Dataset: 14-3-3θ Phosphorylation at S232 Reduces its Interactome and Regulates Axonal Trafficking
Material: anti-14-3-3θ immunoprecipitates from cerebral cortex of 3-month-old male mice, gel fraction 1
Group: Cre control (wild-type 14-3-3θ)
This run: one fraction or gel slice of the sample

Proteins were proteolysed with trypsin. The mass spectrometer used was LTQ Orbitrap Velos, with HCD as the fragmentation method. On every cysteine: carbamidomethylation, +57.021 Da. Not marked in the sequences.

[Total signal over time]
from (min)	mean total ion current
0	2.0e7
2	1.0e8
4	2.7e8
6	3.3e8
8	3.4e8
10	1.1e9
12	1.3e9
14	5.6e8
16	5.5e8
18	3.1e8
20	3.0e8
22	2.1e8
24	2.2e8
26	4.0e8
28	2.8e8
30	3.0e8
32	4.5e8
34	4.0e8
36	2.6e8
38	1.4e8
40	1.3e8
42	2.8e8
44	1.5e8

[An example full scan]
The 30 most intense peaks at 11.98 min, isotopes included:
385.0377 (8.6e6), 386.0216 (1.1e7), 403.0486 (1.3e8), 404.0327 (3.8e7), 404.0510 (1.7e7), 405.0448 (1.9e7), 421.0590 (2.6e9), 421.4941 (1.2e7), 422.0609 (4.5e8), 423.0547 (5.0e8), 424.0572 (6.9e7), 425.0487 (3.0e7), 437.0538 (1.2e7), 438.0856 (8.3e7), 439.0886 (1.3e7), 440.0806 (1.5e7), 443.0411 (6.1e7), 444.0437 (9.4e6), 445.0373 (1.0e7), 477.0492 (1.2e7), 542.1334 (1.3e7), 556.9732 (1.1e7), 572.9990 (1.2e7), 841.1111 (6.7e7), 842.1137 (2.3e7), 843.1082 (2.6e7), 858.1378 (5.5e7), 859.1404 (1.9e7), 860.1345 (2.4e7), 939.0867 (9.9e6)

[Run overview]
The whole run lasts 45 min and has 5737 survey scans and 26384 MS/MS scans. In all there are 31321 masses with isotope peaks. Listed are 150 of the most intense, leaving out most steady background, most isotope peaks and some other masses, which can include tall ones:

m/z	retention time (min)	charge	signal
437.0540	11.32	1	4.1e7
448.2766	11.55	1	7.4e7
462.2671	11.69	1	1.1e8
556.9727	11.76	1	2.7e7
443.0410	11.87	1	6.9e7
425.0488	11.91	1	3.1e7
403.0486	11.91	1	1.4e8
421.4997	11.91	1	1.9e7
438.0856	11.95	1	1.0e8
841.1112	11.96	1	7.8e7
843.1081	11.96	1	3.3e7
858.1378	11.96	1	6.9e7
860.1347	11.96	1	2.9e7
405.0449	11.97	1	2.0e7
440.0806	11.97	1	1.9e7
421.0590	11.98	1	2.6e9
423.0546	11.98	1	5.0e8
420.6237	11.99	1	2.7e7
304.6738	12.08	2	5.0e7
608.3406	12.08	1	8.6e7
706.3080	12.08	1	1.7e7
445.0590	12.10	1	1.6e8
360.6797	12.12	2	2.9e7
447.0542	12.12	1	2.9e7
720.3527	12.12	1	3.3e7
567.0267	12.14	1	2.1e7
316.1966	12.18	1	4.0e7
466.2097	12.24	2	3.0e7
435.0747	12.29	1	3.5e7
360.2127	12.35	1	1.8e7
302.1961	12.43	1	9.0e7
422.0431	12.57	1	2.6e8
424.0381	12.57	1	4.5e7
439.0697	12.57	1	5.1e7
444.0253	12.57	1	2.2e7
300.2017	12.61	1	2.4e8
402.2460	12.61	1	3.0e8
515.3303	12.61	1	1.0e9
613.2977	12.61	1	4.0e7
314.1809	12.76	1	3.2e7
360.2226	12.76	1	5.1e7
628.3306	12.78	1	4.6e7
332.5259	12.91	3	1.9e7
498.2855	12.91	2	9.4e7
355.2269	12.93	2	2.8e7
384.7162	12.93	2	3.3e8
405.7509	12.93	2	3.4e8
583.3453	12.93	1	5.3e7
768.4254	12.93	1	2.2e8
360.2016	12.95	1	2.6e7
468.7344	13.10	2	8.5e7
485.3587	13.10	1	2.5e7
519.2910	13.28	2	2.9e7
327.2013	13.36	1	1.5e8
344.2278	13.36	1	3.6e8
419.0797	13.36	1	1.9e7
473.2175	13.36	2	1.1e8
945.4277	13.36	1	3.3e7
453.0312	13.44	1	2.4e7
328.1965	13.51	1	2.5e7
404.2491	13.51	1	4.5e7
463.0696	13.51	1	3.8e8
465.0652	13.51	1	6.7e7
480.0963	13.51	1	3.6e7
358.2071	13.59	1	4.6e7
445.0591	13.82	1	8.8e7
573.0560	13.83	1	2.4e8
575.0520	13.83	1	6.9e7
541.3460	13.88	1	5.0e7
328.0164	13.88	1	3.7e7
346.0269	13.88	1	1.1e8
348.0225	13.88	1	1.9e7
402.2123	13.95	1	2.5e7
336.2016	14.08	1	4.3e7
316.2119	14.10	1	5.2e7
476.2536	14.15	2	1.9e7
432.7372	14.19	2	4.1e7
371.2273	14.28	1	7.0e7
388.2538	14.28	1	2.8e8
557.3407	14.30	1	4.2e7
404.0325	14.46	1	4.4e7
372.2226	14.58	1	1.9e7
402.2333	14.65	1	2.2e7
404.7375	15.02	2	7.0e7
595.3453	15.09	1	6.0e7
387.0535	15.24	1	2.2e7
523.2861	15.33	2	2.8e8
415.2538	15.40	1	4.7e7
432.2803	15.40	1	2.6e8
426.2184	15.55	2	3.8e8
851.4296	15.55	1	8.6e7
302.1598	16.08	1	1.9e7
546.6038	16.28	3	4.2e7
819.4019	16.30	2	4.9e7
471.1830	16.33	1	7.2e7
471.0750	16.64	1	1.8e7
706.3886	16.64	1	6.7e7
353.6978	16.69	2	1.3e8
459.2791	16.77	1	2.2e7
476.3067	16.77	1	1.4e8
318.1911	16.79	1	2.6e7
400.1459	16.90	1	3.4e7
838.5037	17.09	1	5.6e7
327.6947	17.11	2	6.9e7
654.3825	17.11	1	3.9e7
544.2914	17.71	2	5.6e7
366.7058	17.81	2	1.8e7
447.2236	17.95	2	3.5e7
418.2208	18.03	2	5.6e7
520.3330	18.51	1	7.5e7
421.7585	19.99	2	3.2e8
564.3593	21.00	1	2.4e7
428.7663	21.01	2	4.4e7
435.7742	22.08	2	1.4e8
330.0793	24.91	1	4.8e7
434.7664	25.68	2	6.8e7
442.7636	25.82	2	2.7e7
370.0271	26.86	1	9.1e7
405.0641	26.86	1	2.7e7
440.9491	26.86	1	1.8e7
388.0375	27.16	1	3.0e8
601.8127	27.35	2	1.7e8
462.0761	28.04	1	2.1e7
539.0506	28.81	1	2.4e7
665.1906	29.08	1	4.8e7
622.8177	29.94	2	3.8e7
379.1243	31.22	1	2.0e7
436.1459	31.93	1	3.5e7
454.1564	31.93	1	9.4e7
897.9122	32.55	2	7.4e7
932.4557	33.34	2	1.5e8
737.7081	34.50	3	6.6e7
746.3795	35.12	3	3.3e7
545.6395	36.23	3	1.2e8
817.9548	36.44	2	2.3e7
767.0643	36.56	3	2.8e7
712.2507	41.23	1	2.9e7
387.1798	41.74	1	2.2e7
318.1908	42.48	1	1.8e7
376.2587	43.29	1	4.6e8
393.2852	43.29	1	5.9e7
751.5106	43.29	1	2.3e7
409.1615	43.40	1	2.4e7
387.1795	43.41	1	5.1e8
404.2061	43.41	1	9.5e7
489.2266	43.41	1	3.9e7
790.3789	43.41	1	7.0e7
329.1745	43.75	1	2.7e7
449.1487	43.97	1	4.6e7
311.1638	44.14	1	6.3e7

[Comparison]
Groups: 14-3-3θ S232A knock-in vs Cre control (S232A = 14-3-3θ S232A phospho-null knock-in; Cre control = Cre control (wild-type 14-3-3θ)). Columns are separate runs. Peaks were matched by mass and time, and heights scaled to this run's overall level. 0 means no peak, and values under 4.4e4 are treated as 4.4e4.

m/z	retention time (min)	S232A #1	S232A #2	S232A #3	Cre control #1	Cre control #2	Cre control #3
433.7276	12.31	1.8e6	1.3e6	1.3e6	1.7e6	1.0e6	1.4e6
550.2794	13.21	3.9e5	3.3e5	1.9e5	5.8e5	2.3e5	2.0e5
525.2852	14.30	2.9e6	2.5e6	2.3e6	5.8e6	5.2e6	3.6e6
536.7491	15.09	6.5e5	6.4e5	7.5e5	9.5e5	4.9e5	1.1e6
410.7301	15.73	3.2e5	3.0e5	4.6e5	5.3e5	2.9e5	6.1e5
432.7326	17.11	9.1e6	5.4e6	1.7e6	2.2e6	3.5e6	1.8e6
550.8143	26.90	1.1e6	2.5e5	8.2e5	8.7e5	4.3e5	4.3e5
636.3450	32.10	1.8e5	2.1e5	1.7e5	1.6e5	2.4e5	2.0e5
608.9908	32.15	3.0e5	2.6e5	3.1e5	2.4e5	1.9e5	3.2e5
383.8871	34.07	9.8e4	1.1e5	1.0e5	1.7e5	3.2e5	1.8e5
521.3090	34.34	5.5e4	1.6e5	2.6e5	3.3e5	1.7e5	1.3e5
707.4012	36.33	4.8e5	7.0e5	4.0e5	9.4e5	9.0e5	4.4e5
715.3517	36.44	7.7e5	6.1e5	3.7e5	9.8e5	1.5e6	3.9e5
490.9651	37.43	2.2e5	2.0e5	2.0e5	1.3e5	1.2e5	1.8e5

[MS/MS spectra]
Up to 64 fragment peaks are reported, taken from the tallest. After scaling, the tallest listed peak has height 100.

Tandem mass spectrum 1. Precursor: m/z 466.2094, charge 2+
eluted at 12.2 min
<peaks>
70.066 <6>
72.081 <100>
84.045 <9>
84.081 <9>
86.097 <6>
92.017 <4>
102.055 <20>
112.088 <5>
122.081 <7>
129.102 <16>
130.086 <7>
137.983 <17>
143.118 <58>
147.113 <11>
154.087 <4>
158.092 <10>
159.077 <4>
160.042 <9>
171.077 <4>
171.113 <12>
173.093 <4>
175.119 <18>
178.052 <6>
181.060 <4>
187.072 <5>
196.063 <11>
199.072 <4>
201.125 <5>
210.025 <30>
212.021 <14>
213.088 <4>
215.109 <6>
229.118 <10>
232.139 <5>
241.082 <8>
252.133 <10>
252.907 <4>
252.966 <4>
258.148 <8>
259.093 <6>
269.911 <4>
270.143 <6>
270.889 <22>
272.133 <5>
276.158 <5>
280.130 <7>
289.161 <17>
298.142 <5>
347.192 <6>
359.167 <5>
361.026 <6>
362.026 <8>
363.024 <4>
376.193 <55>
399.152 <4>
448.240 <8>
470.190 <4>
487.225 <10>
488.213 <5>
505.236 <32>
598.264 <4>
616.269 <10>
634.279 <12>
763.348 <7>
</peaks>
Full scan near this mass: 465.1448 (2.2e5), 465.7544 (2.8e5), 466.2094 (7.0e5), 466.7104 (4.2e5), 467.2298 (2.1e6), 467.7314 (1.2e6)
Peptide call: (-17.03)-QSVEESGGR
Match probability: 0.99
Matched peaks: 175.119 (y1), 232.139 (y2), 289.161 (y3), 376.193 (y4), 505.236 (y5), 634.279 (y6), 199.072 (b2), 298.142 (b3), 158.092 (y1-NH3), 272.133 (y3-NH3), 359.167 (y4-NH3), 487.225 (y5-H2O), 488.213 (y5-NH3), 616.269 (y6-H2O), 181.060 (b2-H2O), 280.130 (b3-H2O), 84.045 (a1), 171.077 (a2), 270.143 (a3), 201.125 (VE-CO internal), 229.118 (VE internal), 241.082 (EE-H2O internal), 259.093 (EE internal), 72.081 (Imm-V), 102.055 (Imm-E), 112.088 (Imm-R-NH3)

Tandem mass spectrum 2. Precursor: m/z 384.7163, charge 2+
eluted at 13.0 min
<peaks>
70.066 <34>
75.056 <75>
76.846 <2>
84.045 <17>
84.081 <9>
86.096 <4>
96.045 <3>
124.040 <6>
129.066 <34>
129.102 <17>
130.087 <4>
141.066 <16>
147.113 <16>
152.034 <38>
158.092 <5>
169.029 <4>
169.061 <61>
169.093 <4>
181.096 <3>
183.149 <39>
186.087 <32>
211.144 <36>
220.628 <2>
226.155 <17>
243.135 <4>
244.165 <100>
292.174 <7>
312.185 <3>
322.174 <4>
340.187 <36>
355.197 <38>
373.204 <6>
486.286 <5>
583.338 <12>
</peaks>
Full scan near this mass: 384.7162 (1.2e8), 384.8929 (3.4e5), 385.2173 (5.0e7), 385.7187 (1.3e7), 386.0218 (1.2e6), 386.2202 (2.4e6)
Peptide call: GQPLEPK
Match probability: 0.99
Matched peaks: 147.113 (y1), 244.165 (y2), 373.204 (y3), 486.286 (y4), 583.338 (y5), 292.174 (y5++), 186.087 (b2), 129.102 (y1-H2O), 130.087 (y1-NH3), 226.155 (y2-H2O), 355.197 (y3-H2O), 169.061 (b2-NH3), 158.092 (a2), 183.149 (PL-CO internal), 211.144 (PL internal), 322.174 (PLE-H2O internal), 340.187 (PLE internal), 70.066 (Imm-P), 84.045 (Imm-E-H2O), 84.081 (Imm-K-NH3), 86.096 (Imm-L/I)

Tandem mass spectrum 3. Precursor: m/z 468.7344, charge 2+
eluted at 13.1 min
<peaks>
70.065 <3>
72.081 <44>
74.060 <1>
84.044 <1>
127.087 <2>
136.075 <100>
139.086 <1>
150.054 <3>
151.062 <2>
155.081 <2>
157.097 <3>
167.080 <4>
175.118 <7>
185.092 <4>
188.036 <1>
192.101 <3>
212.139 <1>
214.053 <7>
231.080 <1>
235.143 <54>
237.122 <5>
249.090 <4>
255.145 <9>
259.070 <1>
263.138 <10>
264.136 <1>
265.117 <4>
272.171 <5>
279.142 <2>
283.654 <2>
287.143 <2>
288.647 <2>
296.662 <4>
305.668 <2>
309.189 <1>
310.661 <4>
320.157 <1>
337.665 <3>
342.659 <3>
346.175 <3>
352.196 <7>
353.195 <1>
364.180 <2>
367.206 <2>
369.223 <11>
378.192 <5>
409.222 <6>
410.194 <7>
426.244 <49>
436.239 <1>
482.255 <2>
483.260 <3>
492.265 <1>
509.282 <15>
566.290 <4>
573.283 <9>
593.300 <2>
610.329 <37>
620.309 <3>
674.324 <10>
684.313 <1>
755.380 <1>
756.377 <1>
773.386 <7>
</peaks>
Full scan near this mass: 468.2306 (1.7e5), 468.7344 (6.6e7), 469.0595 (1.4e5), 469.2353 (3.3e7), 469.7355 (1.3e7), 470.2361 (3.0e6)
Peptide call: VYTM(+15.99)GPPR
Match probability: 0.98
Matched peaks: 175.118 (y1), 272.171 (y2), 369.223 (y3), 426.244 (y4), 573.283 (y5), 287.143 (y5++), 674.324 (y6), 337.665 (y6++), 263.138 (b2), 364.180 (b3), 255.145 (y2-NH3), 352.196 (y3-NH3), 409.222 (y4-NH3), 509.282 (y5-CH4SO), 610.329 (y6-CH4SO), 305.668 (y6-CH4SO++), 773.386 (y7-CH4SO), 410.194 (y7-H2O++), 346.175 (b3-H2O), 235.143 (a2), 127.087 (GP-CO internal), 155.081 (GP internal), 231.080 (TM(+15.99)-H2O internal), 237.122 (YT-CO internal), 249.090 (TM(+15.99) internal), 265.117 (YT internal), 70.065 (Imm-P), 72.081 (Imm-V), 74.060 (Imm-T), 136.075 (Imm-Y)

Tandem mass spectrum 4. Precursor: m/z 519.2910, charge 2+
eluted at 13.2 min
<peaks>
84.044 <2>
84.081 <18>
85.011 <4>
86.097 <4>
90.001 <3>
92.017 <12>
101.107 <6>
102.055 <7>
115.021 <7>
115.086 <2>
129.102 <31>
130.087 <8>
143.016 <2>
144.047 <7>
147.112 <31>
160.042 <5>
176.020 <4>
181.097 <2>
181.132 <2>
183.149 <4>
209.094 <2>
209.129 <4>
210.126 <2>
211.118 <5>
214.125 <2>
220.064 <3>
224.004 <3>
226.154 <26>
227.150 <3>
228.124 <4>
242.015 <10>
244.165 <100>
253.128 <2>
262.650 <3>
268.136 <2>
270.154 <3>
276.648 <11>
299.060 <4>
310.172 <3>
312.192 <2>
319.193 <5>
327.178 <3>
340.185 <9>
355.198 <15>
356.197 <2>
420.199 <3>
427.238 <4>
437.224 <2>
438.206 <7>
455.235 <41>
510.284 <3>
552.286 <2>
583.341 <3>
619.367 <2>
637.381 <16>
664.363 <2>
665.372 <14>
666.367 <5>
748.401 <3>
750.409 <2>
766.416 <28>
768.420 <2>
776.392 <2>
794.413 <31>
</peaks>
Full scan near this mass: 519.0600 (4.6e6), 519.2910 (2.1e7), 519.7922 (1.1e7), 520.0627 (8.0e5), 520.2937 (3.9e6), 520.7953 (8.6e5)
Compared with scan 2, the neutral mass is about 269.15 Da heavier. Recurring here: that scan's y1, y2 and y5. Shifted by that mass: scan 2's b2 to 455.235 (b4 here).
Peptide call: (+42.01)-ARGQPLEPK
Match probability: 0.85
Matched peaks: 147.112 (y1), 244.165 (y2), 583.341 (y5), 768.420 (y7), 270.154 (b2), 327.178 (b3), 455.235 (b4), 228.124 (b4++), 552.286 (b5), 276.648 (b5++), 665.372 (b6), 794.413 (b7), 129.102 (y1-H2O), 130.087 (y1-NH3), 226.154 (y2-H2O), 355.198 (y3-H2O), 750.409 (y7-H2O), 253.128 (b2-NH3), 437.224 (b4-H2O), 438.206 (b4-NH3), 268.136 (b5-NH3++), 776.392 (b7-H2O), 427.238 (a4), 637.381 (a6), 766.416 (a7), 510.284 (parent-H2O++), 340.185 (PLE internal), 84.044 (Imm-E-H2O), 84.081 (Imm-K-NH3), 86.097 (Imm-L/I), 101.107 (Imm-K), 102.055 (Imm-E)

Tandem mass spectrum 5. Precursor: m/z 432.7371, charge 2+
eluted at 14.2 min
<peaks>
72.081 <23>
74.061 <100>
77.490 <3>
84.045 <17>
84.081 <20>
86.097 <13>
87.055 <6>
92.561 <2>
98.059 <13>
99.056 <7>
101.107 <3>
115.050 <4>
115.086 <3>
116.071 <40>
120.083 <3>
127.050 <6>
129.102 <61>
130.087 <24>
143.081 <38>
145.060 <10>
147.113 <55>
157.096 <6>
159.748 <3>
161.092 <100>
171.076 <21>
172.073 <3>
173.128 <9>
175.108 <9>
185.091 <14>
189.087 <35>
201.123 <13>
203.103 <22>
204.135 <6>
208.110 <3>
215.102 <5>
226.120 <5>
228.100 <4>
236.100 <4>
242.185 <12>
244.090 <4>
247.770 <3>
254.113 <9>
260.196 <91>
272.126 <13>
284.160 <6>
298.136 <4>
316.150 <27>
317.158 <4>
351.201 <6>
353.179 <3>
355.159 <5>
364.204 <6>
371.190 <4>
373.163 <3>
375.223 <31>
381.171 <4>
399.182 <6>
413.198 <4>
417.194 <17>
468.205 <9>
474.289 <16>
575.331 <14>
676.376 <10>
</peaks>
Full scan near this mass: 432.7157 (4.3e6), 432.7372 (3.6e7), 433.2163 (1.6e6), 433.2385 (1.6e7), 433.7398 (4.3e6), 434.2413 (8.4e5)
Peptide call: TSTTVDLK
Match probability: 0.99
Matched peaks: 147.113 (y1), 260.196 (y2), 375.223 (y3), 474.289 (y4), 189.087 (b2), 129.102 (y1-H2O), 130.087 (y1-NH3), 242.185 (y2-H2O), 171.076 (b2-H2O), 272.126 (b3-H2O), 74.061 (a1), 161.092 (a2), 173.128 (TV-CO internal), 175.108 (TT-CO internal), 185.091 (TT-H2O internal), 201.123 (TV internal), 203.103 (TT internal), 215.102 (VD internal), 316.150 (TVD internal), 417.194 (TTVD internal), 72.081 (Imm-V), 84.081 (Imm-K-NH3), 86.097 (Imm-L/I), 101.107 (Imm-K)

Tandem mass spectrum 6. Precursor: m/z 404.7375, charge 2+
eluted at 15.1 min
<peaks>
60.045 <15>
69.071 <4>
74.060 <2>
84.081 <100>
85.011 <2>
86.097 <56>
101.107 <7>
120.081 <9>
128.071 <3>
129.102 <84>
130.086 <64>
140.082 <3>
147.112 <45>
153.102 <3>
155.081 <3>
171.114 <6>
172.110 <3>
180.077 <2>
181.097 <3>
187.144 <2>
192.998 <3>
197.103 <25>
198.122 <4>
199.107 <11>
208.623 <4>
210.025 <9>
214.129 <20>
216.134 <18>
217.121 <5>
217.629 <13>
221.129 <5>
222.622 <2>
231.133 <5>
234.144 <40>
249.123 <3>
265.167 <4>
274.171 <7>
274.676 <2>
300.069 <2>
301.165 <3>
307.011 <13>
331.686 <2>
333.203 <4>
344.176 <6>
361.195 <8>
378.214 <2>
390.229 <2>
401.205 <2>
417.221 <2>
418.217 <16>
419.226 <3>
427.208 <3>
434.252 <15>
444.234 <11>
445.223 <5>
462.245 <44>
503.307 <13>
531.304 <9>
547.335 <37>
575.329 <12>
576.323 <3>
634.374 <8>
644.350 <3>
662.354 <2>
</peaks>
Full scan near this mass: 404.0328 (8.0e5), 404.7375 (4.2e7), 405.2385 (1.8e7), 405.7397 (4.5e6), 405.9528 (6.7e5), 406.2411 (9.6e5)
Peptide call: GRFTISK
Match probability: 0.95
Matched peaks: 147.112 (y1), 234.144 (y2), 214.129 (b2), 361.195 (b3), 462.245 (b4), 575.329 (b5), 662.354 (b6), 331.686 (b6++), 129.102 (y1-H2O), 130.086 (y1-NH3), 216.134 (y2-H2O), 197.103 (b2-NH3), 444.234 (b4-H2O), 445.223 (b4-NH3), 222.622 (b4-H2O++), 644.350 (b6-H2O), 333.203 (a3), 434.252 (a4), 547.335 (a5), 221.129 (FT-CO internal), 249.123 (FT internal), 60.045 (Imm-S), 74.060 (Imm-T), 84.081 (Imm-K-NH3), 86.097 (Imm-L/I), 101.107 (Imm-K), 120.081 (Imm-F)

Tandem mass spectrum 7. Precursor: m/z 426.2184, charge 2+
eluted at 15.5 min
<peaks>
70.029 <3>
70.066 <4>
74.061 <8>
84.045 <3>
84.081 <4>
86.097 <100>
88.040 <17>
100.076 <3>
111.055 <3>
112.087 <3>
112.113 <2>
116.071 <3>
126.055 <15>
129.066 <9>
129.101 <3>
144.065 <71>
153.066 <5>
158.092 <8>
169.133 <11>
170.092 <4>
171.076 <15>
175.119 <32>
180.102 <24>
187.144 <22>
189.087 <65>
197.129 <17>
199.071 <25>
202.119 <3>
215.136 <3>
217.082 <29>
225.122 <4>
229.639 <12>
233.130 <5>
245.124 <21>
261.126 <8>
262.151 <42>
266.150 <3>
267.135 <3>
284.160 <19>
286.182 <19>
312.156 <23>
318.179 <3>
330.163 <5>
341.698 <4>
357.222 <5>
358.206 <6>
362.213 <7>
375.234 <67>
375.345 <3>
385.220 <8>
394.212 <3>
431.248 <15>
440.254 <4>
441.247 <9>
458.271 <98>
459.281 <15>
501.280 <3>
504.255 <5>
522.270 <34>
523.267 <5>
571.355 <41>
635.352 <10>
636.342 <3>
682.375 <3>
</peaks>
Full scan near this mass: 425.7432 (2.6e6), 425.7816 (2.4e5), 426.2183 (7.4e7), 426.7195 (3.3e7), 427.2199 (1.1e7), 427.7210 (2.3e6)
Peptide call: DTLM(+15.99)ISR
Match probability: 0.98
Matched peaks: 175.119 (y1), 262.151 (y2), 375.234 (y3), 522.270 (y4), 635.352 (y5), 318.179 (y5++), 217.082 (b2), 330.163 (b3), 158.092 (y1-NH3), 245.124 (y2-NH3), 357.222 (y3-H2O), 358.206 (y3-NH3), 458.271 (y4-CH4SO), 504.255 (y4-H2O), 571.355 (y5-CH4SO), 286.182 (y5-CH4SO++), 199.071 (b2-H2O), 312.156 (b3-H2O), 88.040 (a1), 189.087 (a2), 233.130 (LM(+15.99)-CO internal), 261.126 (LM(+15.99) internal), 74.061 (Imm-T), 86.097 (Imm-L/I), 112.087 (Imm-R-NH3)

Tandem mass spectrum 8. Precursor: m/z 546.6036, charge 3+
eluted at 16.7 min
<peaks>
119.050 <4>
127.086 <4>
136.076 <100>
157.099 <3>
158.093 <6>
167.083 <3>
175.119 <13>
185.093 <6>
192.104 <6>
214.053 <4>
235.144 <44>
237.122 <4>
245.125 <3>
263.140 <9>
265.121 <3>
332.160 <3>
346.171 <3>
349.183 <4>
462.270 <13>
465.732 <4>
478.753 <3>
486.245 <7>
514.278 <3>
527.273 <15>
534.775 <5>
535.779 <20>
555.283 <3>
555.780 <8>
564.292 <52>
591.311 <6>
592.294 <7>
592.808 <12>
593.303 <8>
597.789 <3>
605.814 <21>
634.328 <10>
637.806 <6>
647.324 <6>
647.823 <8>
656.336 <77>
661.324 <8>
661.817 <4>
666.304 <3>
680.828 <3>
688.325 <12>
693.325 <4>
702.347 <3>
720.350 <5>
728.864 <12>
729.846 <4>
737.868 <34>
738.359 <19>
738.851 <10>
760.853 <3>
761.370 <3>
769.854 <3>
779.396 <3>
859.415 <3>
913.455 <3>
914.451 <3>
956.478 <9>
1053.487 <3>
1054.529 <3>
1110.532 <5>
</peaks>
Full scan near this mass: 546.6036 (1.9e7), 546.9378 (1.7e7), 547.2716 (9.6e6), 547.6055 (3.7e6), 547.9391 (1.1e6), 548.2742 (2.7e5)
Against scan 3, the neutral mass is about 701.33 Da heavier. Recurring here: that scan's b2 and y1. Shifted by that mass, divided by the ion's charge: that scan's y5++ to 637.806 (y11++ here), y6++ to 688.325 (y12++ here).
Peptide call: VYTM(+15.99)GPPREELSSR
Match probability: 0.99
Matched peaks: 175.119 (y1), 349.183 (y3), 462.270 (y4), 591.311 (y5), 720.350 (y6), 535.779 (y9++), 564.292 (y10++), 637.806 (y11++), 688.325 (y12++), 769.854 (y13++), 263.140 (b2), 158.093 (y1-NH3), 332.160 (y3-NH3), 702.347 (y6-H2O), 859.415 (y7-NH3), 956.478 (y8-NH3), 478.753 (y8-NH3++), 527.273 (y9-NH3++), 1110.532 (y10-NH3), 555.283 (y10-H2O++), 555.780 (y10-NH3++), 605.814 (y11-CH4SO++), 656.336 (y12-CH4SO++), 737.868 (y13-CH4SO++), 760.853 (y13-H2O++), 245.125 (b2-H2O), 346.171 (b3-H2O), 235.144 (a2), 136.076 (Imm-Y)

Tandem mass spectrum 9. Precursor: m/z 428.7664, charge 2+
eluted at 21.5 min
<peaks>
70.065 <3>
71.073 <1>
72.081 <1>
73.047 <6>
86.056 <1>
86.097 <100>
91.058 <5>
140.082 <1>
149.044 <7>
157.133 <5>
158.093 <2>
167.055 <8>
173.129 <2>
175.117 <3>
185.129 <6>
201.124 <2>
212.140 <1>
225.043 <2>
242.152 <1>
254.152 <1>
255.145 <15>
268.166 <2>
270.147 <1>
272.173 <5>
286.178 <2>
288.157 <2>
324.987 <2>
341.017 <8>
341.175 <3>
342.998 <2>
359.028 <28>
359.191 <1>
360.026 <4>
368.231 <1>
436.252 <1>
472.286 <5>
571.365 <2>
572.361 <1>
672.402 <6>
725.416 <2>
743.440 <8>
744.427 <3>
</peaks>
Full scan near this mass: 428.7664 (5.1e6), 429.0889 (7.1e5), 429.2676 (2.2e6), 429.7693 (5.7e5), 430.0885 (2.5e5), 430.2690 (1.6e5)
Peptide call: VTIASLPR
Match probability: 0.85
Matched peaks: 175.117 (y1), 272.173 (y2), 201.124 (b2), 472.286 (b5), 158.093 (y1-NH3), 255.145 (y2-NH3), 368.231 (y3-NH3), 173.129 (a2), 157.133 (IA-CO internal), 185.129 (IA internal), 268.166 (TIA-H2O internal), 286.178 (TIA internal), 70.065 (Imm-P), 72.081 (Imm-V), 86.097 (Imm-L/I)

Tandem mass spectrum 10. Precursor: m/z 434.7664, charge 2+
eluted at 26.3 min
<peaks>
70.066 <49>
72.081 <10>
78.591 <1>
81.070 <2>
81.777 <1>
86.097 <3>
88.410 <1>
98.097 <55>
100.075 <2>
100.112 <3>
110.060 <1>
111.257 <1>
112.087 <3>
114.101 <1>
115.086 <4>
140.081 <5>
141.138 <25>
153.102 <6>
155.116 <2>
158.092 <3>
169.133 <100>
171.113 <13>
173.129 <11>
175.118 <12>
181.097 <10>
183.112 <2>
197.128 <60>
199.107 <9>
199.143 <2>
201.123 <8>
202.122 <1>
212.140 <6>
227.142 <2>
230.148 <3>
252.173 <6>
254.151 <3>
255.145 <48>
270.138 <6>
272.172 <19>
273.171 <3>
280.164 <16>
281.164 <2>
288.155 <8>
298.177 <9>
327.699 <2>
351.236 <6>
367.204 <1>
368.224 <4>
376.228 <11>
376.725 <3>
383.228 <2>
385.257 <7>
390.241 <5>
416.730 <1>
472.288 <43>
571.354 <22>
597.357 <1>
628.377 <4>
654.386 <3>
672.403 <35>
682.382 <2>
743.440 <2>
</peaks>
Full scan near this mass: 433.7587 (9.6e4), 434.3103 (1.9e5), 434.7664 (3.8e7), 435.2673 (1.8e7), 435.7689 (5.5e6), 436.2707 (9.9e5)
Peptide call: LSPVISPR
Match probability: 0.90
Matched peaks: 175.118 (y1), 272.172 (y2), 472.288 (y4), 571.354 (y5), 201.123 (b2), 298.177 (b3), 597.357 (b6), 158.092 (y1-NH3), 255.145 (y2-NH3), 183.112 (b2-H2O), 280.164 (b3-H2O), 173.129 (a2), 70.066 (Imm-P), 72.081 (Imm-V), 86.097 (Imm-L/I), 112.087 (Imm-R-NH3)

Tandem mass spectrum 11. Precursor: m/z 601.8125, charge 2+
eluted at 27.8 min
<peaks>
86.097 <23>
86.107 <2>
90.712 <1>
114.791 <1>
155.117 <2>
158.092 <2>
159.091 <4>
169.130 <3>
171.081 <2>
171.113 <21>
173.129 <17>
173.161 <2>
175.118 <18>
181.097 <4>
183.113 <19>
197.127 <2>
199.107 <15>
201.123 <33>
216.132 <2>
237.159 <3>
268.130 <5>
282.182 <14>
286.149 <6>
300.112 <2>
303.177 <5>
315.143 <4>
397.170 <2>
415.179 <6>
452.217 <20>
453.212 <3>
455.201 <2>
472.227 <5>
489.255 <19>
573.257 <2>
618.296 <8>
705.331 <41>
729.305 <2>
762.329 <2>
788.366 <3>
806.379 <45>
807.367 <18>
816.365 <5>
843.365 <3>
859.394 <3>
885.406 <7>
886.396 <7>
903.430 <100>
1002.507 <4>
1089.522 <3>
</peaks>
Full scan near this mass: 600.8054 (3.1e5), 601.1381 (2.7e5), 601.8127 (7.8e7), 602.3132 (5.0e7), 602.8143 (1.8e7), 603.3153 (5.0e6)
Peptide call: LSVPTSEWQR
Match probability: 0.99
Matched peaks: 175.118 (y1), 303.177 (y2), 489.255 (y3), 618.296 (y4), 705.331 (y5), 806.379 (y6), 903.430 (y7), 452.217 (y7++), 1002.507 (y8), 1089.522 (y9), 201.123 (b2), 158.092 (y1-NH3), 286.149 (y2-NH3), 472.227 (y3-NH3), 788.366 (y6-H2O), 886.396 (y7-NH3), 183.113 (b2-H2O), 282.182 (b3-H2O), 173.129 (a2), 171.113 (PT-CO internal), 181.097 (PT-H2O internal), 197.127 (VP internal), 199.107 (PT internal), 315.143 (WQ internal), 415.179 (PTSE internal), 86.097 (Imm-L/I), 159.091 (Imm-W)

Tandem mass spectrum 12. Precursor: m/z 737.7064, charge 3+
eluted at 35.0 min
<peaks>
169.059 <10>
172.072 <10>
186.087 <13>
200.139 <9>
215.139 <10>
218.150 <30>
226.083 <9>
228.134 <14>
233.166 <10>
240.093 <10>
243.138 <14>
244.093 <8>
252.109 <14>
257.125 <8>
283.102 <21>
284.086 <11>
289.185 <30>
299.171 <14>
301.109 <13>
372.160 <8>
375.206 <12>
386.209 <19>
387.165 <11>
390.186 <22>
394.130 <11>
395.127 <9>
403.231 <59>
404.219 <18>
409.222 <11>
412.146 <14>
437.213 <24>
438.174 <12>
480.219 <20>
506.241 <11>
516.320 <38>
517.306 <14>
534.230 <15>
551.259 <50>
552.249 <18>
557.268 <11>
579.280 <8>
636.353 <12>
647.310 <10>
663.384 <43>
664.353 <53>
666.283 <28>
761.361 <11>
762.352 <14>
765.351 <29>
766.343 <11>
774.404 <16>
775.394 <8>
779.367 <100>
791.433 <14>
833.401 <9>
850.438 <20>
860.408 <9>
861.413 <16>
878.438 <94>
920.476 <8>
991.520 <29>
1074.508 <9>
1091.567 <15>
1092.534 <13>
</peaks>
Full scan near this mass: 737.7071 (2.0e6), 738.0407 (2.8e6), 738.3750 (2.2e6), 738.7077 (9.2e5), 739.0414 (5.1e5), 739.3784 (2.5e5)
Peptide call: LGEHNIDVLEGNEQFINAAK
Match probability: 0.99
Matched peaks: 218.150 (y2), 289.185 (y3), 403.231 (y4), 516.320 (y5), 663.384 (y6), 791.433 (y7), 920.476 (y8), 1091.567 (y10), 774.404 (y14++), 437.213 (b4), 551.259 (b5), 664.353 (b6), 779.367 (b7), 390.186 (b7++), 878.438 (b8), 991.520 (b9), 200.139 (y2-H2O), 386.209 (y4-NH3), 1074.508 (y10-NH3), 534.230 (b5-NH3), 647.310 (b6-NH3), 761.361 (b7-H2O), 762.352 (b7-NH3), 861.413 (b8-NH3), 766.343 (b14-NH3++), 409.222 (a4), 850.438 (a8), 172.072 (GN internal), 186.087 (NA internal), 226.083 (NE-H2O internal), 228.134 (NI internal), 244.093 (NE internal), 252.109 (HN internal), 257.125 (NAA internal), 299.171 (INA internal), 438.174 (GEHN internal), 480.219 (HNID internal)

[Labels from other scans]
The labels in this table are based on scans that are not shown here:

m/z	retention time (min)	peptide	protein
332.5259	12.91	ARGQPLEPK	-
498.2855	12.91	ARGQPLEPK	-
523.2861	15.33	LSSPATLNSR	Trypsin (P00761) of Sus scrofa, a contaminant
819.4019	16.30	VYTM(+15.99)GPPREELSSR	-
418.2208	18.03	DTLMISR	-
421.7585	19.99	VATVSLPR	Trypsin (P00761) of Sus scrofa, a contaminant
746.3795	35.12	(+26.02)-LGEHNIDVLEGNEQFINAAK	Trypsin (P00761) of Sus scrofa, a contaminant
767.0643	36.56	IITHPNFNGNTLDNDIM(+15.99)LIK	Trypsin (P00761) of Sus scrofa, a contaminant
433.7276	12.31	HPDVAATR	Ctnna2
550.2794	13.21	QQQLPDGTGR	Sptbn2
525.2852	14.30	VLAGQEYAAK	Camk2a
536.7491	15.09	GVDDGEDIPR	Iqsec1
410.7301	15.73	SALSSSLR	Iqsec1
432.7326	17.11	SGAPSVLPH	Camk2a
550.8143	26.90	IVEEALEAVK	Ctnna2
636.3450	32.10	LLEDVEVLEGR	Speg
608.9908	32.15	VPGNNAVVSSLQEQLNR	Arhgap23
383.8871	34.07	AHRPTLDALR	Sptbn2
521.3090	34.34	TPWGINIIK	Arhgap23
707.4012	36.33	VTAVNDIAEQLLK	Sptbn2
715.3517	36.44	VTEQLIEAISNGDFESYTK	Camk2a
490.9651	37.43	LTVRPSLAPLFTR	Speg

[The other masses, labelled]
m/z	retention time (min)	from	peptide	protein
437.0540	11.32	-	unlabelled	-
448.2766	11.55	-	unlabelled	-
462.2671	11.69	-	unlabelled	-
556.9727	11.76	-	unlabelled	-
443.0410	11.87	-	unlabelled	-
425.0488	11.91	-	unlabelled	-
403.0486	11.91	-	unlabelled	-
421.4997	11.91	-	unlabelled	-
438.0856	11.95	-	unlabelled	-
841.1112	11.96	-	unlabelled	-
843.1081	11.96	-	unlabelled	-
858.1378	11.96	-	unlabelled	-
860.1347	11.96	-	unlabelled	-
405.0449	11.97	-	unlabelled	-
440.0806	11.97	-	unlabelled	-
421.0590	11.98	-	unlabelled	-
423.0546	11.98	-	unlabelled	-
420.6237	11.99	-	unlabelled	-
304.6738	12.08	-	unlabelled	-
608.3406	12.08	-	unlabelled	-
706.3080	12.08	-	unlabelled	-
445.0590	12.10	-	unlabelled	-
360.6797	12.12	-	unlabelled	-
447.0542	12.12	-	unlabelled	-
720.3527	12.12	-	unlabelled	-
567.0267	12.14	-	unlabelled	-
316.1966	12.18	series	likely a PEG-type polymer or detergent, one of a series 44.026 Da apart in neutral mass	-
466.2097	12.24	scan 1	(-17.03)-QSVEESGGR	-
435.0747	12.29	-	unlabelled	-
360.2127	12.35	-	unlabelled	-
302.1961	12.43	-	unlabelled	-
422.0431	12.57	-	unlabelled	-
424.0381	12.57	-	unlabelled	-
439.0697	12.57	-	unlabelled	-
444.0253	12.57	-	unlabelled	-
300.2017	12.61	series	likely a PEG-type polymer or detergent, one of a series 44.026 Da apart in neutral mass	-
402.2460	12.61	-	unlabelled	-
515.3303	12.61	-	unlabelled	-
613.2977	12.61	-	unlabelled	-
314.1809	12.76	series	likely a PEG-type polymer or detergent, one of a series 44.026 Da apart in neutral mass	-
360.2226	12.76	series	likely a PEG-type polymer or detergent, one of a series 44.026 Da apart in neutral mass	-
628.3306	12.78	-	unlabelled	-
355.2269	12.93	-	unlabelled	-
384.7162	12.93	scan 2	GQPLEPK	-
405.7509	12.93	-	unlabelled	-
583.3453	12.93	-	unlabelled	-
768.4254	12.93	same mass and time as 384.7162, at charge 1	GQPLEPK	-
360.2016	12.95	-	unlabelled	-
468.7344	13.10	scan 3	VYTM(+15.99)GPPR	-
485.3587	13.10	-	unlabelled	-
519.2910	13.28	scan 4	(+42.01)-ARGQPLEPK	-
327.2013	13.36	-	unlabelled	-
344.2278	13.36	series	likely a PEG-type polymer or detergent, one of a series 44.026 Da apart in neutral mass	-
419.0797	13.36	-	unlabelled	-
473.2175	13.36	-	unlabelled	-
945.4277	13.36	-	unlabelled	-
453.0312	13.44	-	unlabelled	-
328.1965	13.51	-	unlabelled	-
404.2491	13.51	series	likely a PEG-type polymer or detergent, one of a series 44.026 Da apart in neutral mass	-
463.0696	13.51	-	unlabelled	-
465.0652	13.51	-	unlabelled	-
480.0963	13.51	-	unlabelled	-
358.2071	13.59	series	likely a PEG-type polymer or detergent, one of a series 44.026 Da apart in neutral mass	-
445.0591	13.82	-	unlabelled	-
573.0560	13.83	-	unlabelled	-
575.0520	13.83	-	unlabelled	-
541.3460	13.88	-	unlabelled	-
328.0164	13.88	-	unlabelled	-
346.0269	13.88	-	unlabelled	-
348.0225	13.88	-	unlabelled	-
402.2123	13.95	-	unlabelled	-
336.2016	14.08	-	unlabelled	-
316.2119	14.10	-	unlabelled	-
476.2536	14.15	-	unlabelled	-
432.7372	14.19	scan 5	TSTTVDLK	-
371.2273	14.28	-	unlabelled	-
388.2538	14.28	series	likely a PEG-type polymer or detergent, one of a series 44.026 Da apart in neutral mass	-
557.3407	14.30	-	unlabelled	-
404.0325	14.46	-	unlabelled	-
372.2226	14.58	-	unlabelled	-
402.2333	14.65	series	likely a PEG-type polymer or detergent, one of a series 44.026 Da apart in neutral mass	-
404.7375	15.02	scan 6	GRFTISK	-
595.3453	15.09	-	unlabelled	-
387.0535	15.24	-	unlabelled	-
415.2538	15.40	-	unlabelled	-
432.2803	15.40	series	likely a PEG-type polymer or detergent, one of a series 44.026 Da apart in neutral mass	-
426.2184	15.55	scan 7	DTLM(+15.99)ISR	-
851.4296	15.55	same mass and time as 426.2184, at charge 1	DTLM(+15.99)ISR	-
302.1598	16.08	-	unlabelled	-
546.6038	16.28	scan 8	VYTM(+15.99)GPPREELSSR	-
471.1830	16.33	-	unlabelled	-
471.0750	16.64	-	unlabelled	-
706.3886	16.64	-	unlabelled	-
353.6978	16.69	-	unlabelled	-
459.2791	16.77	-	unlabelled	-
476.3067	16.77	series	likely a PEG-type polymer or detergent, one of a series 44.026 Da apart in neutral mass	-
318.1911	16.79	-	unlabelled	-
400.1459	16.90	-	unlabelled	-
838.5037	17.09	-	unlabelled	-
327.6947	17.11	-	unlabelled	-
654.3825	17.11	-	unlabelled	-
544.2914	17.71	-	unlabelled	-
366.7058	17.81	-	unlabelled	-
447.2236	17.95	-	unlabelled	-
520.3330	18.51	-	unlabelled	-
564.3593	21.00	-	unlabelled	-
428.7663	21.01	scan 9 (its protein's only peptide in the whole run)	VTIASLPR	Irag2 (rests on one peptide)
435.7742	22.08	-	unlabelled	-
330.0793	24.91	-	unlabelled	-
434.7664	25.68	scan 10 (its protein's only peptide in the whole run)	LSPVISPR	Pde4d (rests on one peptide)
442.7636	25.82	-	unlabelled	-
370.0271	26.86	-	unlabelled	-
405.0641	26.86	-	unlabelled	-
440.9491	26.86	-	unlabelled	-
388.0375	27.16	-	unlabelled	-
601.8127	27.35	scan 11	LSVPTSEWQR	-
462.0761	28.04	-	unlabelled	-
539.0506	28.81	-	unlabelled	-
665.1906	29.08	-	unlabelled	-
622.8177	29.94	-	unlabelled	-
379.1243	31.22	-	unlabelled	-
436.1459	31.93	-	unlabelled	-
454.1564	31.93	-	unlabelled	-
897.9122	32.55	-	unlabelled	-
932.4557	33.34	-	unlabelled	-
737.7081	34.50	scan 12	LGEHNIDVLEGNEQFINAAK	Trypsin (P00761) of Sus scrofa, a contaminant
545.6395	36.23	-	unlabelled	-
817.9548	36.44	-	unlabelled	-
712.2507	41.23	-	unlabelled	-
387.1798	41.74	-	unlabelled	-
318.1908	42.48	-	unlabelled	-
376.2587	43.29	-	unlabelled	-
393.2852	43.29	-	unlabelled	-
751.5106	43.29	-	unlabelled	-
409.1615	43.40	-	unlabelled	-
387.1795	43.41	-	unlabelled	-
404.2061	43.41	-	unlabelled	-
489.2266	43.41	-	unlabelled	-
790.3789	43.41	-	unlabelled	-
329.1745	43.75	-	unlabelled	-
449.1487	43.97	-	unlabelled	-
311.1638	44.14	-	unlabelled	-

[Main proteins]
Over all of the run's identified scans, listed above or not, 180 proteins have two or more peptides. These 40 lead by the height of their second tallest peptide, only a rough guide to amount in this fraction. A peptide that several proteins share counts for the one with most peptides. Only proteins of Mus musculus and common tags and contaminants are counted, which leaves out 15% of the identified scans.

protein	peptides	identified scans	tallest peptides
Trypsin (P00761, Sus scrofa), a common contaminant	22	192	3.2e8 2.8e8 6.6e7
Keratin, type II cytoskeletal 1 (KRT1, P04264, Homo sapiens), a common contaminant	29	94	9.1e6 9.0e6 6.7e6
14-3-3 protein theta (Ywhaq, P68254)	10	24	8.3e6 5.6e6 5.0e6
Disintegrin and metalloproteinase domain-containing protein 22 (Adam22, Q9R1V6)	20	79	1.0e7 5.2e6 3.3e6
Keratin, type I cytoskeletal 10 (KRT10, P13645, Homo sapiens), a common contaminant	20	59	6.2e6 4.7e6 4.5e6
Leucine-rich glioma-inactivated protein 1 (Lgi1, Q9JIA1)	13	51	6.3e6 4.7e6 3.2e6
Sodium/potassium-transporting ATPase subunit alpha-3 (Atp1a3, Q6PIC6)	34	110	5.1e6 4.6e6 4.0e6
Keratin, type I cytoskeletal 9 (KRT9, P35527, Homo sapiens), a common contaminant	14	41	5.7e6 4.4e6 3.6e6
SRC kinase signaling inhibitor 1 (Srcin1, Q9QWI6)	62	200	4.3e6 4.1e6 3.5e6
Heat shock cognate 71 kDa protein (Hspa8, P63017)	23	66	4.7e6 4.0e6 3.3e6
Calcium/calmodulin-dependent protein kinase type II subunit alpha (Camk2a, P11798)	17	65	5.8e6 4.0e6 3.1e6
Spectrin beta chain, non-erythrocytic 1 (Sptbn1, Q62261)	55	95	2.7e6 2.7e6 2.4e6
Dihydropyrimidinase-related protein 2 (Dpysl2, O08553)	18	62	3.6e6 2.6e6 2.5e6
Excitatory amino acid transporter 2 (Slc1a2, P43006)	3	6	2.5e6 2.5e6 2.2e6
Keratin, type II cytoskeletal 2 epidermal (KRT2, P35908, Homo sapiens), a common contaminant	20	36	2.9e6 2.4e6 2.2e6
Myosin-10 (Myh10, Q61879)	70	173	3.1e6 2.3e6 2.2e6
Plasma membrane calcium-transporting ATPase 2 (Atp2b2, Q9R0K7)	9	16	2.3e6 2.3e6 1.4e6
Alpha-actinin-1 (Actn1, Q7TPR4)	25	59	2.6e6 2.2e6 1.7e6
Myelin proteolipid protein (Plp1, P60202)	5	10	3.7e6 2.1e6 9.5e5
Immunoglobulin G-binding protein G (spg, P06654, Streptococcus sp.), a common contaminant	5	9	2.5e6 2.1e6 4.5e5
Spectrin alpha chain, non-erythrocytic 1 (Sptan1, P16546)	74	184	2.5e6 2.0e6 2.0e6
Serine/threonine-protein kinase MARK1 (Mark1, Q8VHJ5)	21	53	2.8e6 2.0e6 1.8e6
Potassium/sodium hyperpolarization-activated cyclic nucleotide-gated channel 2 (Hcn2, O88703)	9	16	2.4e6 2.0e6 1.0e6
Neurofilament light polypeptide (Nefl, P08551)	13	22	1.9e6 1.9e6 1.8e6
Disks large homolog 4 (Dlg4, Q62108)	16	27	2.6e6 1.8e6 1.1e6
14-3-3 protein zeta/delta (Ywhaz, P63101)	5	9	2.3e6 1.8e6 1.6e6
Ubiquitin-ribosomal protein eS31 fusion protein (Rps27a, P62983) (or a close relative)	4	10	1.9e6 1.5e6 6.8e5
Neurofilament medium polypeptide (Nefm, P08553)	22	34	1.5e6 1.4e6 1.2e6
Actin, cytoplasmic 2 (Actg1, P63260) (or a close relative)	13	28	1.7e6 1.4e6 1.4e6
Huntingtin-associated protein 1 (Hap1, O35668)	6	9	1.5e6 1.4e6 1.4e6
Ras/Rap GTPase-activating protein SynGAP (Syngap1, F6SEU4)	19	49	2.3e6 1.2e6 1.0e6
NCK-interacting protein with SH3 domain (Nckipsd, Q9ESJ4)	9	13	1.3e6 1.2e6 1.2e6
Albumin (ALB, P02768, Homo sapiens), a common contaminant	5	12	1.3e6 1.2e6 9.7e5
Unconventional myosin-Va (Myo5a, Q99104)	26	46	1.5e6 1.1e6 1.1e6
Cytoplasmic FMR1-interacting protein 2 (Cyfip2, Q5SQX6)	15	32	1.1e6 1.1e6 9.0e5
SLIT-ROBO Rho GTPase-activating protein 2 (Srgap2, Q91Z67)	9	14	1.2e6 1.1e6 7.5e5
Serine/threonine-protein kinase DCLK1 (Dclk1, Q9JLM8)	11	20	1.2e6 1.0e6 8.3e5
Kinesin heavy chain isoform 5C (Kif5c, P28738)	13	17	1.3e6 1.0e6 1.0e6
Drebrin (Dbn1, Q9QXS6)	7	15	1.5e6 1.0e6 5.6e5
IQ motif and SEC7 domain-containing protein 1 (Iqsec1, Q8R0S2)	13	34	1.2e6 9.9e5 9.5e5

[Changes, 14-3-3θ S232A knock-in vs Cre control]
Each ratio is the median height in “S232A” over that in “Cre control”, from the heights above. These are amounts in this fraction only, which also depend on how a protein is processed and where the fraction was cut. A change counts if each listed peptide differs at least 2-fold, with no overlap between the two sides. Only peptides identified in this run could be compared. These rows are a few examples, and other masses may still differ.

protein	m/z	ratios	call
Catenin alpha-2 (Ctnna2, Q61301)	433.7276, 550.8143	0.93, 1.9	no clear difference
Striated muscle-specific serine/threonine-protein kinase (Speg, Q62407)	636.3450, 490.9651	0.9, 1.54	no clear difference
Rho GTPase-activating protein 23 (Arhgap23, Q69ZH9)	521.3090, 608.9908	0.94, 1.2	no clear difference
IQ motif and SEC7 domain-containing protein 1 (Iqsec1, Q8R0S2)	536.7491, 410.7301	0.68, 0.6	no clear difference
Calcium/calmodulin-dependent protein kinase type II subunit alpha (Camk2a, P11798)	525.2852, 432.7326, 715.3517	0.48, 2.5, 0.62	no clear difference
Spectrin beta chain (Sptbn2, Q68FG2)	707.4012, 550.2794, 383.8871	0.53, 1.4, 0.56	no clear difference